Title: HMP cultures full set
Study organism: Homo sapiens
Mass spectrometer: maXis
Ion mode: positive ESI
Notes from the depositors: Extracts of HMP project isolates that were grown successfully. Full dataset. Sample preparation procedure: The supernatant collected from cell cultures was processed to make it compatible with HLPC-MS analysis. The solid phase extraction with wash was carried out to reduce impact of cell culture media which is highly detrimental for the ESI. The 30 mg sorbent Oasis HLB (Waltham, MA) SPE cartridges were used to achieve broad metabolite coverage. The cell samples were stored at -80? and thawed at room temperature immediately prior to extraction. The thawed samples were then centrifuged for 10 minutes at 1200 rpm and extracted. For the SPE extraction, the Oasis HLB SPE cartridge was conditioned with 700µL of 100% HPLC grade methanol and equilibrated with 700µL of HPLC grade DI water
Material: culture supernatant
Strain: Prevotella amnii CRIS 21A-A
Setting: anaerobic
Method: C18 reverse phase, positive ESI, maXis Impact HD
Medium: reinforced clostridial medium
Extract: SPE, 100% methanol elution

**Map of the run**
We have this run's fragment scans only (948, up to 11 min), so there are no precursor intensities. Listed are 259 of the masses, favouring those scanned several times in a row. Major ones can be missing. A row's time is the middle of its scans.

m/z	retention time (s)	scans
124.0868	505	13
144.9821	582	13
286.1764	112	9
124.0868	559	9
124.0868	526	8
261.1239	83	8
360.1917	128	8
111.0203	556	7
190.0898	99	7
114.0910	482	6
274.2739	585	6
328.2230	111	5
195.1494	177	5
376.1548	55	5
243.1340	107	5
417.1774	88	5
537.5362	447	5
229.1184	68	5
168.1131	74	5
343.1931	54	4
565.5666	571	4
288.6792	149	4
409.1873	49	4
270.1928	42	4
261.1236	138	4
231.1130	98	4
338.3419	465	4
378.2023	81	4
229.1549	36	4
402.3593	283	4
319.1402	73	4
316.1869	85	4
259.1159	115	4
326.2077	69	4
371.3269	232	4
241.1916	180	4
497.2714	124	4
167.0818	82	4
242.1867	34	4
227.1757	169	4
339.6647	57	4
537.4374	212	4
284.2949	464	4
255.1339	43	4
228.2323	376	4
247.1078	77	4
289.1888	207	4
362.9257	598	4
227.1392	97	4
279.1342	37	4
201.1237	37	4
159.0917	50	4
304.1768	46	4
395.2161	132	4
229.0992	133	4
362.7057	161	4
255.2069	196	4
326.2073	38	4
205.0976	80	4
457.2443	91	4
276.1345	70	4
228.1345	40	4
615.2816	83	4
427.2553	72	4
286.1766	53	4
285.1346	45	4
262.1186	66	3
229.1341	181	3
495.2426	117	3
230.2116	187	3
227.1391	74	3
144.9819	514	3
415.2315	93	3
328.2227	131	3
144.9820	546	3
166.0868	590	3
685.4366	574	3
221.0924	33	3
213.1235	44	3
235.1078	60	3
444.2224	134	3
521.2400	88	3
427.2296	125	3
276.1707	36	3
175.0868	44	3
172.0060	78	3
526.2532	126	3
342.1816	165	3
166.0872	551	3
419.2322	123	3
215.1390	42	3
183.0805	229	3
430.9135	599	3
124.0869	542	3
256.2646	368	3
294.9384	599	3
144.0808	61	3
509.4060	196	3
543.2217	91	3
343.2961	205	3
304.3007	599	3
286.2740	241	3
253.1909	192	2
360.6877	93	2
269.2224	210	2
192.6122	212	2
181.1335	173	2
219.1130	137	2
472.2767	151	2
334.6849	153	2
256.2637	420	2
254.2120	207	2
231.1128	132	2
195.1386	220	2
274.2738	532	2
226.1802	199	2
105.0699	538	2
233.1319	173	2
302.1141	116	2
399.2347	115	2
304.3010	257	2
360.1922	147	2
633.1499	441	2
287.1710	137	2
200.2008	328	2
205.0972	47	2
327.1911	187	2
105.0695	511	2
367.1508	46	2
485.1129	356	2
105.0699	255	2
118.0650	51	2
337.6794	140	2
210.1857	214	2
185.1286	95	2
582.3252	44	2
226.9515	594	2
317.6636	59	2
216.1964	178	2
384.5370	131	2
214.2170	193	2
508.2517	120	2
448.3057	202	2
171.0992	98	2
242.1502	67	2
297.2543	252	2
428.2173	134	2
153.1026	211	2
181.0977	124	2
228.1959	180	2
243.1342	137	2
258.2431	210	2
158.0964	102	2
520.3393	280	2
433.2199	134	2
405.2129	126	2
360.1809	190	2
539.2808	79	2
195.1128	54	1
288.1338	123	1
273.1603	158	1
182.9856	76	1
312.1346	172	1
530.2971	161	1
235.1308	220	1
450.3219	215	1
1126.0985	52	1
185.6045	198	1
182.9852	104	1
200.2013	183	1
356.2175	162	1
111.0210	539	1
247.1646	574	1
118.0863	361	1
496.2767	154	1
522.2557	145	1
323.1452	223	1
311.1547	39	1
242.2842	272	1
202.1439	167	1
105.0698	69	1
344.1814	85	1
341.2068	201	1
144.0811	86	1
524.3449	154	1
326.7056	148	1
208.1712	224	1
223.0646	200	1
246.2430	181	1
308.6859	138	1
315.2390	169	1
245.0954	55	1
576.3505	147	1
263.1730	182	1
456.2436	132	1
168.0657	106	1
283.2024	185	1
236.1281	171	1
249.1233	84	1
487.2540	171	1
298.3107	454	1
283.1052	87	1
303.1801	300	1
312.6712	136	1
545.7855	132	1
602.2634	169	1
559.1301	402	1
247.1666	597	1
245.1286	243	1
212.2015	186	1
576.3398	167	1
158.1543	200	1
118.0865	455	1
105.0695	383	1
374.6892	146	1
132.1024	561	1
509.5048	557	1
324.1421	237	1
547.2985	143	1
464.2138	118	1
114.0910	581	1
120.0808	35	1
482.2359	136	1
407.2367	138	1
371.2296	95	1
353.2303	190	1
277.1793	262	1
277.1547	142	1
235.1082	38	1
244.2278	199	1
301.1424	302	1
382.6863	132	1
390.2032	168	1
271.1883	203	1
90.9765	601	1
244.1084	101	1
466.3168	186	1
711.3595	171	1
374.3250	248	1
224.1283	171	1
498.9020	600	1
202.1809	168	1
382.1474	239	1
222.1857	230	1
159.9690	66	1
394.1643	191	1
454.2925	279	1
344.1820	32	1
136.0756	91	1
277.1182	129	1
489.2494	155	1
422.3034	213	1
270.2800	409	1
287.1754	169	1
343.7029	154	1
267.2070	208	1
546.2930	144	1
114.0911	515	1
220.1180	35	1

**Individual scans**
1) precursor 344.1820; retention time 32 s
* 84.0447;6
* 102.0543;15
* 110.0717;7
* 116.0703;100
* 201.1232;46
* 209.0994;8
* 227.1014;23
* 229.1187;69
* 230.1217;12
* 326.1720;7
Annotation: [M+H]+ of C15H25N3O6; a weak lead is Val-Glu-Pro, CC(C)C(N)C(=O)NC(CCC(=O)O)C(=O)N1CCCC1C(=O)O or something close to it. Class: Carboxylic acids and derivatives.
Fragment ions:
- 84.0447: C4H6NO+
- 102.0543: C4H8NO2+
- 110.0717: C5H8N3+
- 116.0703: C5H10NO2+
- 201.1232: C9H17N2O3+
- 227.1014: C10H15N2O4+
- 229.1187: C10H17N2O4+
- 326.1720: C15H24N3O5+ (loss of H2O)

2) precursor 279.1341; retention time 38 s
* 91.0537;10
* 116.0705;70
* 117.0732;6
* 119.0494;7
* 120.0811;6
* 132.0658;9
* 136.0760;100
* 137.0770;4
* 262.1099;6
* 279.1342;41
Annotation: C14H18N2O4, seen as [M+H]+. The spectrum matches tyrosyl-proline, NC(Cc1ccc(O)cc1)C(=O)N1CCCC1C(=O)O (MSI level 2). Class: Organic acids and derivatives / Carboxylic acids and derivatives.
Fragment ions:
- 91.0537: C7H7+ benzyl/tropylium
- 116.0705: C5H10NO2+
- 119.0494: C8H7O+
- 120.0811: C8H10N+ phenylalanine immonium
- 132.0658: C5H10NO3+
- 136.0760: C8H10NO+ tyrosine immonium
- 279.1342: precursor

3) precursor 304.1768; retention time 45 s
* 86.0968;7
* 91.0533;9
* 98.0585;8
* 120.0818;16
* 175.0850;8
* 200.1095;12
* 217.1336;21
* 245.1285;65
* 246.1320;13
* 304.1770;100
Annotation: [M+H]+ of C15H21N5O2; probably N=C(N)NCCCC1NC(=O)C(Cc2ccccc2)NC1=O or a near isomer. Class: Carboxylic acids and derivatives.
Fragment ions:
- 86.0968: C5H12N+
- 91.0533: C7H7+
- 120.0818: C8H10N+
- 175.0850: C8H9N5+•
- 217.1336: C13H17N2O+ (loss of C2H5N3O)
- 245.1285: C14H17N2O2+ (loss of CH5N3)
- 304.1770: precursor

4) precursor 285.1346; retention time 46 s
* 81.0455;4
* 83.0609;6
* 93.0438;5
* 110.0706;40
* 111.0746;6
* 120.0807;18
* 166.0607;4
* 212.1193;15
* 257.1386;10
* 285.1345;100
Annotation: [M+H]+ of C15H16N4O2; a weak lead is CYCLO(-HIS-PHE), O=C1NC(Cc2cnc[nH]2)C(=O)NC1Cc1ccccc1 or something close to it. Class: Carboxylic acids and derivatives.
Fragment ions:
- 81.0455: C4H5N2+
- 83.0609: C4H7N2+
- 93.0438: C5H5N2+
- 110.0706: C5H8N3+
- 120.0807: C8H10N+
- 166.0607: C7H8N3O2+
- 257.1386: C14H17N4O+ (loss of CO)
- 285.1345: precursor

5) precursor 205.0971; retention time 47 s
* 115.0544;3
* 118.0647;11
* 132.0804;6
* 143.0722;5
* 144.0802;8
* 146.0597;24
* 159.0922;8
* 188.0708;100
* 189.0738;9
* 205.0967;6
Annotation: [M+H]+ of Tryptophan (C11H12N2O2); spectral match. NC(Cc1c[nH]c2ccccc12)C(=O)O The isomer O=C(O)CNCc1c[nH]c2ccccc12 fits about as well.
Fragment ions:
- 115.0544: C9H7+ (loss of C2H6N2O2)
- 118.0647: C8H8N+ (loss of C3H5NO2)
- 132.0804: C9H10N+ (loss of C2H3NO2)
- 144.0802: C10H10N+ (loss of CH3NO2)
- 146.0597: C9H8NO+ (loss of C2H5NO)
- 159.0922: C10H11N2+ (loss of CH2O2)
- 188.0708: C11H10NO2+ (loss of NH3)
- 205.0967: precursor

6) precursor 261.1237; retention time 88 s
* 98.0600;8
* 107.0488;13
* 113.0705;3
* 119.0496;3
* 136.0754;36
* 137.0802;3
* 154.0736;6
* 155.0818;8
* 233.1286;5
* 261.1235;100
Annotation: C14H16N2O3, [M+H]+: cyclo(tyrosyl-prolyl) or an isomer (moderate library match). C1CCN2C(=O)C(Cc3ccc(O)cc3)N=C(O)C12.
Fragment ions:
- 98.0600: C5H8NO+
- 107.0488: C7H7O+
- 113.0705: C5H9N2O+
- 119.0496: C8H7O+
- 136.0754: C8H10NO+
- 154.0736: C7H10N2O2+•
- 155.0818: C7H11N2O2+
- 233.1286: C13H17N2O2+ (loss of CO)
- 261.1235: precursor

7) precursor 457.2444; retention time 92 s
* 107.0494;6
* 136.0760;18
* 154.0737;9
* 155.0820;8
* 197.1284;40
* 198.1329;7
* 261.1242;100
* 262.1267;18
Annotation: [M+H]+ of C24H32N4O5; a weak lead is Mabetailiamide, CC(C)C1NC(=O)C2CCCN2C(=O)C(Cc2ccc(O)cc2)NC(=O)C2CCCN2C1=O or something close to it.
Fragment ions:
- 107.0494: C7H7O+
- 136.0760: C8H10NO+
- 155.0820: C7H11N2O2+
- 197.1284: C10H17N2O2+
- 261.1242: C14H17N2O3+

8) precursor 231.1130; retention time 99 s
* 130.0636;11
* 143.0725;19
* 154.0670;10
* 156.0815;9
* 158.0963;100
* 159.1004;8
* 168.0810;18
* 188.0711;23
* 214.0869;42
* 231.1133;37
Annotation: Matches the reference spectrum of Tetrahydroharman-3-carboxylic acid. Formula C13H14N2O2, ion [M+H]+, structure CC1NC(C(=O)O)Cc2c1[nH]c1ccccc21. Compound class: Alkaloids and derivatives / Harmala alkaloids.
Fragment ions:
- 143.0725: C10H9N+•
- 156.0815: C11H10N+ (loss of C2H5NO2)
- 158.0963: C11H12N+ (loss of C2H3NO2)
- 168.0810: C12H10N+ (loss of CH5NO2)
- 188.0711: C11H10NO2+ (loss of C2H5N)
- 214.0869: C13H12NO2+ (loss of NH3)
- 231.1133: precursor

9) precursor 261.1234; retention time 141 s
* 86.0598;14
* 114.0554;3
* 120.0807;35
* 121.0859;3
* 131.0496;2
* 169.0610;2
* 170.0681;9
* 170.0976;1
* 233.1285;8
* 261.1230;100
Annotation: Tentative: cyclo(Phe-4-Hyp) (C14H16N2O3, [M+H]+), O=C1NC(Cc2ccccc2)C(=O)N2CC(O)CC12, or a close isomer. Compound class: Carboxylic acids and derivatives.
Fragment ions:
- 114.0554: C5H8NO2+
- 120.0807: C8H10N+
- 131.0496: C9H7O+
- 170.0681: C7H10N2O3+•
- 233.1285: C13H17N2O2+ (loss of CO)
- 261.1230: precursor

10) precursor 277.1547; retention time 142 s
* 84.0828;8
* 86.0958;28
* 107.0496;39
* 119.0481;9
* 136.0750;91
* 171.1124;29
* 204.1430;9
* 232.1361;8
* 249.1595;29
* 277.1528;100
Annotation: Tentative: Cyclo(Tyr-Leu) (C15H20N2O3, [M+H]+), CC(C)CC1NC(=O)C(Cc2ccc(O)cc2)NC1=O, or a close isomer. Class: Organic acids and derivatives > Carboxylic acids and derivatives.
Fragment ions:
- 86.0958: C5H12N+
- 107.0496: C7H7O+
- 136.0750: C8H10NO+
- 171.1124: C8H15N2O2+
- 249.1595: C14H21N2O2+ (loss of CO)
- 277.1528: precursor

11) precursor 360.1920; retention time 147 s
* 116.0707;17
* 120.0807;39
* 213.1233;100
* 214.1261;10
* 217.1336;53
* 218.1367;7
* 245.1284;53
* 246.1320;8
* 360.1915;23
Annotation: [M+H]+ of C19H25N3O4; probably Phe-Pro-Pro, NC(Cc1ccccc1)C(=O)N1CCCC1C(=O)N1CCCC1C(=O)O or a near isomer.
Fragment ions:
- 116.0707: C5H10NO2+
- 120.0807: C8H10N+
- 213.1233: C10H17N2O3+
- 217.1336: C13H17N2O+
- 245.1284: C14H17N2O2+
- 360.1915: precursor

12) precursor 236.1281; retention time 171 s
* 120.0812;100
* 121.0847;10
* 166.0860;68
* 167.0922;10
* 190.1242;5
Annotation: C13H17NO3, seen as [M+H]+. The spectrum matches Phe-C4:0, CCCC(=O)NC(Cc1ccccc1)C(=O)O (MSI level 2).
Fragment ions:
- 120.0812: C8H10N+ phenylalanine immonium
- 166.0860: C9H12NO2+ (loss of C4H6O)

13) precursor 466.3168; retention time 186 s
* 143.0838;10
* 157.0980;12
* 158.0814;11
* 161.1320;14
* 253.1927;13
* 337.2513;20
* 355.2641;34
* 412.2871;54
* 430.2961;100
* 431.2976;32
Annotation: [M+H]+ of C26H43NO6; a weak lead is glycohyocholic acid, CC(CCC(=O)NCC(=O)O)C1CCC2C3C(O)C(O)C4CC(O)CCC4(C)C3CCC12C or something close to it. Class: Steroids and steroid derivatives.
Fragment ions:
- 158.0814: C7H12NO3+
- 161.1320: C12H17+
- 337.2513: C24H33O+
- 355.2641: C24H35O2+
- 412.2871: C26H38NO3+ (loss of 3 H2O)
- 430.2961: C26H40NO4+ (loss of 2 H2O)

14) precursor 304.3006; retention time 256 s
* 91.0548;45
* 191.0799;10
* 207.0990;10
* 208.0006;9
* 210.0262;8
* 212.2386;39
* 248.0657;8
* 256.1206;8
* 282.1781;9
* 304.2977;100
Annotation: [M]+ of C21H38N; a weak lead is Benzododecinium, CCCCCCCCCCCC[N+](C)(C)Cc1ccccc1 or something close to it.

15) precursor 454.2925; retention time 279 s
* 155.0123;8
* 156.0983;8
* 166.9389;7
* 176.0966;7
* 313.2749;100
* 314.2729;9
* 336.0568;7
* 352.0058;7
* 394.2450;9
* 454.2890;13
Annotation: Fragments are those of a lysophosphatidylethanolamine. Mass fits LPE 16:0, C21H44NO7P, as [M+H]+.
Fragment ions:
- 313.2749: C19H37O3+
- 454.2890: precursor

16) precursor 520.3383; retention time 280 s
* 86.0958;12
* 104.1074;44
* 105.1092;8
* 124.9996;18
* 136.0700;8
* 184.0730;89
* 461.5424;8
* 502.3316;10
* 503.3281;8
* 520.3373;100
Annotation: Lipid: LPC 18:2 (C26H50NO7P, [M+H]+). The chain is known only by its carbons and double bonds.
Fragment ions:
- 86.0958: C5H12N+
- 104.1074: C5H14NO+
- 124.9996: C2H6O4P+
- 184.0730: C5H15NO4P+
- 502.3316: C26H49NO6P+ (loss of H2O)
- 520.3373: precursor

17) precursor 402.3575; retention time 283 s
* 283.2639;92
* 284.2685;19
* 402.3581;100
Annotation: [M]+ of C23H48NO4; a weak lead is 2-hexadecanoyloxyethyl-bis(2-hydroxyethyl)-methylazanium, CCCCCCCCCCCCCCCC(=O)OCC[N+](C)(CCO)CCO or something close to it. This scan alone may not settle the call.
Fragment ions:
- 283.2639: C18H35O2+
- 402.3581: precursor

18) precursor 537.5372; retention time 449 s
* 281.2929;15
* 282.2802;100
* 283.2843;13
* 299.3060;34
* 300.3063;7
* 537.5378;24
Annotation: [M+H]+ of C34H68N2O2; a weak lead is N-[2-(hexadecanoylamino)ethyl]hexadecanamide, CCCCCCCCCCCCCCCC(=O)NCCNC(=O)CCCCCCCCCCCCCCC or something close to it. Class: Fatty Acyls.
Fragment ions:
- 281.2929: C18H37N2+
- 282.2802: C18H36NO+
- 299.3060: C18H39N2O+
- 537.5378: precursor

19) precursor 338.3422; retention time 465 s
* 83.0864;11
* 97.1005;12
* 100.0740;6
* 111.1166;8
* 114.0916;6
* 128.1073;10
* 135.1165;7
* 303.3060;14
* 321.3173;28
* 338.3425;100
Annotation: Lipid FA 22:1 amide (C22H43NO, [M+H]+), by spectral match.
Fragment ions:
- 83.0864: C6H11+
- 97.1005: C7H13+
- 111.1166: C8H15+
- 114.0916: C6H12NO+
- 128.1073: C7H14NO+
- 135.1165: C10H15+
- 303.3060: C22H39+ (loss of H2O + NH3)
- 321.3173: C22H41O+ (loss of NH3)
- 338.3425: precursor

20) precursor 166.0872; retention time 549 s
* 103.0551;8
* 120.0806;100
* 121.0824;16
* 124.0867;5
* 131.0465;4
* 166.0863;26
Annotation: Phenylalanine, C9H11NO2, [M+H]+, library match (level 2). SMILES NC(Cc1ccccc1)C(=O)O.
Fragment ions:
- 103.0551: C8H7+ (loss of CH5NO2)
- 120.0806: C8H10N+ (loss of CH2O2)
- 166.0863: precursor

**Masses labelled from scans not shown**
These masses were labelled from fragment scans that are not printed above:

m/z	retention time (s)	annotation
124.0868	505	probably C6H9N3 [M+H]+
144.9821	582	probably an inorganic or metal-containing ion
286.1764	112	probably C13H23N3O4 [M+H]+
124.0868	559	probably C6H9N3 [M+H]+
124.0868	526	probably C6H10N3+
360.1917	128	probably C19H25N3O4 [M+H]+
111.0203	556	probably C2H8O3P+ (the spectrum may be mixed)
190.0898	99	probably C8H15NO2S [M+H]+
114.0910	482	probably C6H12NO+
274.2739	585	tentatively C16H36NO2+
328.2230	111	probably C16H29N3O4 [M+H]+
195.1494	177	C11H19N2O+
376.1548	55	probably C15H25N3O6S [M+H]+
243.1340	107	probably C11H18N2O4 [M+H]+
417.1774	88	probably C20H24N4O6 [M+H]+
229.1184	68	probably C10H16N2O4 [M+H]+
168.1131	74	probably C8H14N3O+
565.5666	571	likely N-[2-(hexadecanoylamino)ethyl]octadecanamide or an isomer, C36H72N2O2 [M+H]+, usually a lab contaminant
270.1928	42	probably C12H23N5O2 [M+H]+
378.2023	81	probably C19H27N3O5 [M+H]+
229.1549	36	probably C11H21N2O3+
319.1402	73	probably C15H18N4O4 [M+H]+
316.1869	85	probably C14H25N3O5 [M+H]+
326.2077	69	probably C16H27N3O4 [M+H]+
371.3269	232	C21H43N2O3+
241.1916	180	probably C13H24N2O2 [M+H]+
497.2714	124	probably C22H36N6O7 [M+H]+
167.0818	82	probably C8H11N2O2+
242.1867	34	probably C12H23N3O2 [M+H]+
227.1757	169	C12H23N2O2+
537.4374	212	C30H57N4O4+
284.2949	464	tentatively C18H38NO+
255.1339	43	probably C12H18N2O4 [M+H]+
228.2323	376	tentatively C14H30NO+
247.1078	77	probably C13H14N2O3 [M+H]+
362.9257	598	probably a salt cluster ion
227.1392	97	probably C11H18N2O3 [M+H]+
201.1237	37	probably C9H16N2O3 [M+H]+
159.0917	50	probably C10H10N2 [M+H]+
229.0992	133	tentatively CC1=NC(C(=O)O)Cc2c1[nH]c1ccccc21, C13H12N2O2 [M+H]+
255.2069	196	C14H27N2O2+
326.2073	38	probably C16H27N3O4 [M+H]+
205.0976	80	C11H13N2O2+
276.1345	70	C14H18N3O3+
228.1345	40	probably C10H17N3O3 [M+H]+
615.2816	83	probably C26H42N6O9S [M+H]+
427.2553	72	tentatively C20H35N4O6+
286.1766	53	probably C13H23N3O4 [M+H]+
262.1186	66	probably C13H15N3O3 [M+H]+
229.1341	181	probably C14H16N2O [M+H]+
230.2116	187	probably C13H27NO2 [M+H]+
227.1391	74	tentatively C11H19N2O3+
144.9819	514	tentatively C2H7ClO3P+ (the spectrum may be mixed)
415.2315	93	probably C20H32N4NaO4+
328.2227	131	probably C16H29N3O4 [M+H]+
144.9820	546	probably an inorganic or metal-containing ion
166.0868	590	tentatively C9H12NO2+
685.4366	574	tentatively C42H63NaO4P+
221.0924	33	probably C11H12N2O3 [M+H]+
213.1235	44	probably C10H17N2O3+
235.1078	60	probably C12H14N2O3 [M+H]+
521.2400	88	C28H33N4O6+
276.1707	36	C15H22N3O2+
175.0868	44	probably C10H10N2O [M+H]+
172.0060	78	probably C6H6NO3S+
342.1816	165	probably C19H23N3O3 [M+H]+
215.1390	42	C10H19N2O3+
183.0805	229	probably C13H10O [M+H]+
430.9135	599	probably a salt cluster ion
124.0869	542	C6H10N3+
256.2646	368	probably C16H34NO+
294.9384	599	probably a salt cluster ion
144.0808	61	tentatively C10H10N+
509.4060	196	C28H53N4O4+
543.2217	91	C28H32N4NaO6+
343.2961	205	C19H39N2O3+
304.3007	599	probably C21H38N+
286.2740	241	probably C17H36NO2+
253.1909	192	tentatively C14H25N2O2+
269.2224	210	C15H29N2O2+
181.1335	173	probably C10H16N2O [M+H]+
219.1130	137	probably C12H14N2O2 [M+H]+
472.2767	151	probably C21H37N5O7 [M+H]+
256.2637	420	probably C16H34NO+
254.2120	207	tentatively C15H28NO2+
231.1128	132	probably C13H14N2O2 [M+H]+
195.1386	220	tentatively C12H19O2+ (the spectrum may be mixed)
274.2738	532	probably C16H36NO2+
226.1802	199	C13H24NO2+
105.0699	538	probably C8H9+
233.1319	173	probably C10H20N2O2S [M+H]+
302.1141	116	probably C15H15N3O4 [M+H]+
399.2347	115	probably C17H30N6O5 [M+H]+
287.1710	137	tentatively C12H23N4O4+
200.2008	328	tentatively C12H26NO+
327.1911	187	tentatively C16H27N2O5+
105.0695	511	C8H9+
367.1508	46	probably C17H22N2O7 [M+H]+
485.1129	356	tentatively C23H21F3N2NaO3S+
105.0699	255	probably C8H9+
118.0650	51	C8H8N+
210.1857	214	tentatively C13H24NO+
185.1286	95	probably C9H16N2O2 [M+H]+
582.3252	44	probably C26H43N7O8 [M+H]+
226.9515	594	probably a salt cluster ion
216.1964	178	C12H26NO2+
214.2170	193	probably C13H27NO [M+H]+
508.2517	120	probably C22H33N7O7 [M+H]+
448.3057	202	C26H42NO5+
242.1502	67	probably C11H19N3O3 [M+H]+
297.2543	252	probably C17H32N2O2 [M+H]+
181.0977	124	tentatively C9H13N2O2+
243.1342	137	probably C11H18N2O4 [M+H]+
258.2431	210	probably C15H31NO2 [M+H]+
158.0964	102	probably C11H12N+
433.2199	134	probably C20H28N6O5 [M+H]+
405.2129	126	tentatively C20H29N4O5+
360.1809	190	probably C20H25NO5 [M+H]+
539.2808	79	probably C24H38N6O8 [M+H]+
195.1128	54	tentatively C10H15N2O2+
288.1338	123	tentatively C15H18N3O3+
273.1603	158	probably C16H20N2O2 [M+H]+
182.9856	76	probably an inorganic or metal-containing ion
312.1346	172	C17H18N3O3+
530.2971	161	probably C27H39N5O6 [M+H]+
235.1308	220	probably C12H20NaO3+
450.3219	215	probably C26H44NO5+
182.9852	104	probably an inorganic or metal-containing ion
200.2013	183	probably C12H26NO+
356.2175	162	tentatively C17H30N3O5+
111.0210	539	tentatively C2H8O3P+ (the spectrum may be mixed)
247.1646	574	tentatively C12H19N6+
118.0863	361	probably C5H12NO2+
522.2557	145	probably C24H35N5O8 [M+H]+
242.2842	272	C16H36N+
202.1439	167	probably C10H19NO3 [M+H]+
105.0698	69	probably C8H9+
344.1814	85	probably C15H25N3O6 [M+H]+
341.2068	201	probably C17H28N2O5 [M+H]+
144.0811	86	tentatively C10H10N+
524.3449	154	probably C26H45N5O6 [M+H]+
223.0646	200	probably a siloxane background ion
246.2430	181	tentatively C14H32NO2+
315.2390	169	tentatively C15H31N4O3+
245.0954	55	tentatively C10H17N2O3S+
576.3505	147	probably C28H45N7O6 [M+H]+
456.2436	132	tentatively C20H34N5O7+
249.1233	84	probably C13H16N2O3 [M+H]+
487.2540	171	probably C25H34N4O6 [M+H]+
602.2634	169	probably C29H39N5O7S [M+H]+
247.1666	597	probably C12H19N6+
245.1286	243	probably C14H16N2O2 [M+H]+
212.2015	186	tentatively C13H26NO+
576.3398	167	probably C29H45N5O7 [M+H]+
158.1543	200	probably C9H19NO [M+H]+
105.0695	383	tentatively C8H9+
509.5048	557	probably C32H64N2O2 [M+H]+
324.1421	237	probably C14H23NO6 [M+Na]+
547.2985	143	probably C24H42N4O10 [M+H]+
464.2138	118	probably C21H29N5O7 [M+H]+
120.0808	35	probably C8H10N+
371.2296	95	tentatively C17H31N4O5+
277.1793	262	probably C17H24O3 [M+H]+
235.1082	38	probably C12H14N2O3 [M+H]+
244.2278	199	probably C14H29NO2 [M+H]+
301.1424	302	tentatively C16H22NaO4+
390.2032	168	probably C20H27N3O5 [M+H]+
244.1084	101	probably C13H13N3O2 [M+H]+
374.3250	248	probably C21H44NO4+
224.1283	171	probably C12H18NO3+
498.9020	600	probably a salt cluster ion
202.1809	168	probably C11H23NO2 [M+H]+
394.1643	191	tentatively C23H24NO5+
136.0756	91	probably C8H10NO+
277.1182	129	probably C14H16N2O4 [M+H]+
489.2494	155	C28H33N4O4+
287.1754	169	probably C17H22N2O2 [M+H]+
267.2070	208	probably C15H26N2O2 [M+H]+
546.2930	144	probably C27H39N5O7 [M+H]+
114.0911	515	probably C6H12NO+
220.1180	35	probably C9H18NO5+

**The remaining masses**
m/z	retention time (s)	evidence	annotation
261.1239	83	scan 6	tentatively cyclo(tyrosyl-prolyl) or an isomer, C14H16N2O3 [M+H]+
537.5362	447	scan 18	tentatively N-[2-(hexadecanoylamino)ethyl]hexadecanamide or an isomer, C34H68N2O2 [M+H]+, usually a lab contaminant
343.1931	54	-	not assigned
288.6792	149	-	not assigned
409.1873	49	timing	probably [2M+H]+ of the molecule that gives 205.0972 (putatively Tryptophan or an isomer)
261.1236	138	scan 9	tentatively cyclo(Phe-4-Hyp) or an isomer, C14H16N2O3 [M+H]+
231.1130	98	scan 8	putatively Tetrahydroharman-3-carboxylic acid, C13H14N2O2 [M+H]+
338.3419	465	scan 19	putatively FA 22:1 amide, C22H43NO [M+H]+, usually a lab contaminant
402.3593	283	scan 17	tentatively 2-hexadecanoyloxyethyl-bis(2-hydroxyethyl)-methylazanium or an isomer, C23H48NO4 [M]+, usually a lab contaminant
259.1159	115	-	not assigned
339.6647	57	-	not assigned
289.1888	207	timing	probably [M+Na]+ of the molecule that gives 267.2070 (C15H26N2O2)
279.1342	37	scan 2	putatively tyrosyl-proline, C14H18N2O4 [M+H]+
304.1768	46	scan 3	likely N=C(N)NCCCC1NC(=O)C(Cc2ccccc2)NC1=O or an isomer, C15H21N5O2 [M+H]+
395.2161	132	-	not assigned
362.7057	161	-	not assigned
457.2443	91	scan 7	tentatively Mabetailiamide or an isomer, C24H32N4O5 [M+H]+
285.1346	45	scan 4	tentatively CYCLO(-HIS-PHE) or an isomer, C15H16N4O2 [M+H]+
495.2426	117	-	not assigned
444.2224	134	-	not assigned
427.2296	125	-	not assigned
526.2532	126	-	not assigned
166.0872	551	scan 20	putatively Phenylalanine, C9H11NO2 [M+H]+
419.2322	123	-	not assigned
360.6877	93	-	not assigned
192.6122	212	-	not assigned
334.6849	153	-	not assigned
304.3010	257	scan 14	tentatively Benzododecinium or an isomer, C21H38N [M]+, usually a lab contaminant
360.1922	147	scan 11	likely Phe-Pro-Pro or an isomer, C19H25N3O4 [M+H]+
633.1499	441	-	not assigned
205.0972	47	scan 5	putatively Tryptophan or an isomer, C11H12N2O2 [M+H]+
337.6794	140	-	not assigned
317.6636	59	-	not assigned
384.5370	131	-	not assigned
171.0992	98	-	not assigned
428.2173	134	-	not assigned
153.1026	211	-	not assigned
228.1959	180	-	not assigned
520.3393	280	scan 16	LPC 18:2, C26H50NO7P [M+H]+
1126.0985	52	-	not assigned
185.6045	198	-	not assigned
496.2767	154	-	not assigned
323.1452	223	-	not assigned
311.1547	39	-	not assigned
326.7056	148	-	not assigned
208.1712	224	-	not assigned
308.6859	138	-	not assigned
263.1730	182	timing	probably [M+Na]+ of the molecule that gives 241.1916 (C13H24N2O2)
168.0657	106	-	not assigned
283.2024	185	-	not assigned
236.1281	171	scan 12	putatively Phe-C4:0, C13H17NO3 [M+H]+
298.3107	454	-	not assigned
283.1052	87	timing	probably [M+Na]+ of the molecule that gives 261.1239 (tentatively cyclo(tyrosyl-prolyl) or an isomer)
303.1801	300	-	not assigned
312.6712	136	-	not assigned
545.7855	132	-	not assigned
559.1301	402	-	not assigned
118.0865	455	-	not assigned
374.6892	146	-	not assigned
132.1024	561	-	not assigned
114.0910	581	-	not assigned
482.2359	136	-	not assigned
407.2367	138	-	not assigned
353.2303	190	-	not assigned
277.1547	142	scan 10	tentatively Cyclo(Tyr-Leu) or an isomer, C15H20N2O3 [M+H]+
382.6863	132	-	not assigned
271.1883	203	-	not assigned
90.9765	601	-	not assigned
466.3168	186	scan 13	tentatively glycohyocholic acid or an isomer, C26H43NO6 [M+H]+
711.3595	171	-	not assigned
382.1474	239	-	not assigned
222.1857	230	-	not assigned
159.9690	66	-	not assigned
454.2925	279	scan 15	LPE 16:0, C21H44NO7P [M+H]+
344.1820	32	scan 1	tentatively Val-Glu-Pro or an isomer, C15H25N3O6 [M+H]+
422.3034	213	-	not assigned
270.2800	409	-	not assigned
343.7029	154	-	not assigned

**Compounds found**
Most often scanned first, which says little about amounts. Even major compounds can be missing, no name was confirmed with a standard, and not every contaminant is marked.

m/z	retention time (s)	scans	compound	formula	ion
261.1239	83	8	tentatively cyclo(tyrosyl-prolyl) or an isomer	C14H16N2O3	[M+H]+
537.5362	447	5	tentatively N-[2-(hexadecanoylamino)ethyl]hexadecanamide or an isomer, usually a lab contaminant	C34H68N2O2	[M+H]+
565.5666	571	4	likely N-[2-(hexadecanoylamino)ethyl]octadecanamide or an isomer, usually a lab contaminant	C36H72N2O2	[M+H]+
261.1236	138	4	tentatively cyclo(Phe-4-Hyp) or an isomer	C14H16N2O3	[M+H]+
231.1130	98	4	putatively Tetrahydroharman-3-carboxylic acid	C13H14N2O2	[M+H]+
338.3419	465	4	putatively FA 22:1 amide, usually a lab contaminant	C22H43NO	[M+H]+
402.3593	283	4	tentatively 2-hexadecanoyloxyethyl-bis(2-hydroxyethyl)-methylazanium or an isomer, usually a lab contaminant	C23H48NO4	[M]+
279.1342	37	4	putatively tyrosyl-proline	C14H18N2O4	[M+H]+
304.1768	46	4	likely N=C(N)NCCCC1NC(=O)C(Cc2ccccc2)NC1=O or an isomer	C15H21N5O2	[M+H]+
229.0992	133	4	tentatively CC1=NC(C(=O)O)Cc2c1[nH]c1ccccc21	C13H12N2O2	[M+H]+
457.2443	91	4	tentatively Mabetailiamide or an isomer	C24H32N4O5	[M+H]+
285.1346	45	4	tentatively CYCLO(-HIS-PHE) or an isomer	C15H16N4O2	[M+H]+
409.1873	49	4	putatively Tryptophan or an isomer	C11H12N2O2	probably [2M+H]+
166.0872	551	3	putatively Phenylalanine	C9H11NO2	[M+H]+
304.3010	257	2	tentatively Benzododecinium or an isomer, usually a lab contaminant	C21H38N	[M]+
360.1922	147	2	likely Phe-Pro-Pro or an isomer	C19H25N3O4	[M+H]+
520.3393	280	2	LPC 18:2	C26H50NO7P	[M+H]+
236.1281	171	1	putatively Phe-C4:0	C13H17NO3	[M+H]+
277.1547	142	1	tentatively Cyclo(Tyr-Leu) or an isomer	C15H20N2O3	[M+H]+
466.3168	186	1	tentatively glycohyocholic acid or an isomer	C26H43NO6	[M+H]+
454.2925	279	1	LPE 16:0	C21H44NO7P	[M+H]+
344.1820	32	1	tentatively Val-Glu-Pro or an isomer	C15H25N3O6	[M+H]+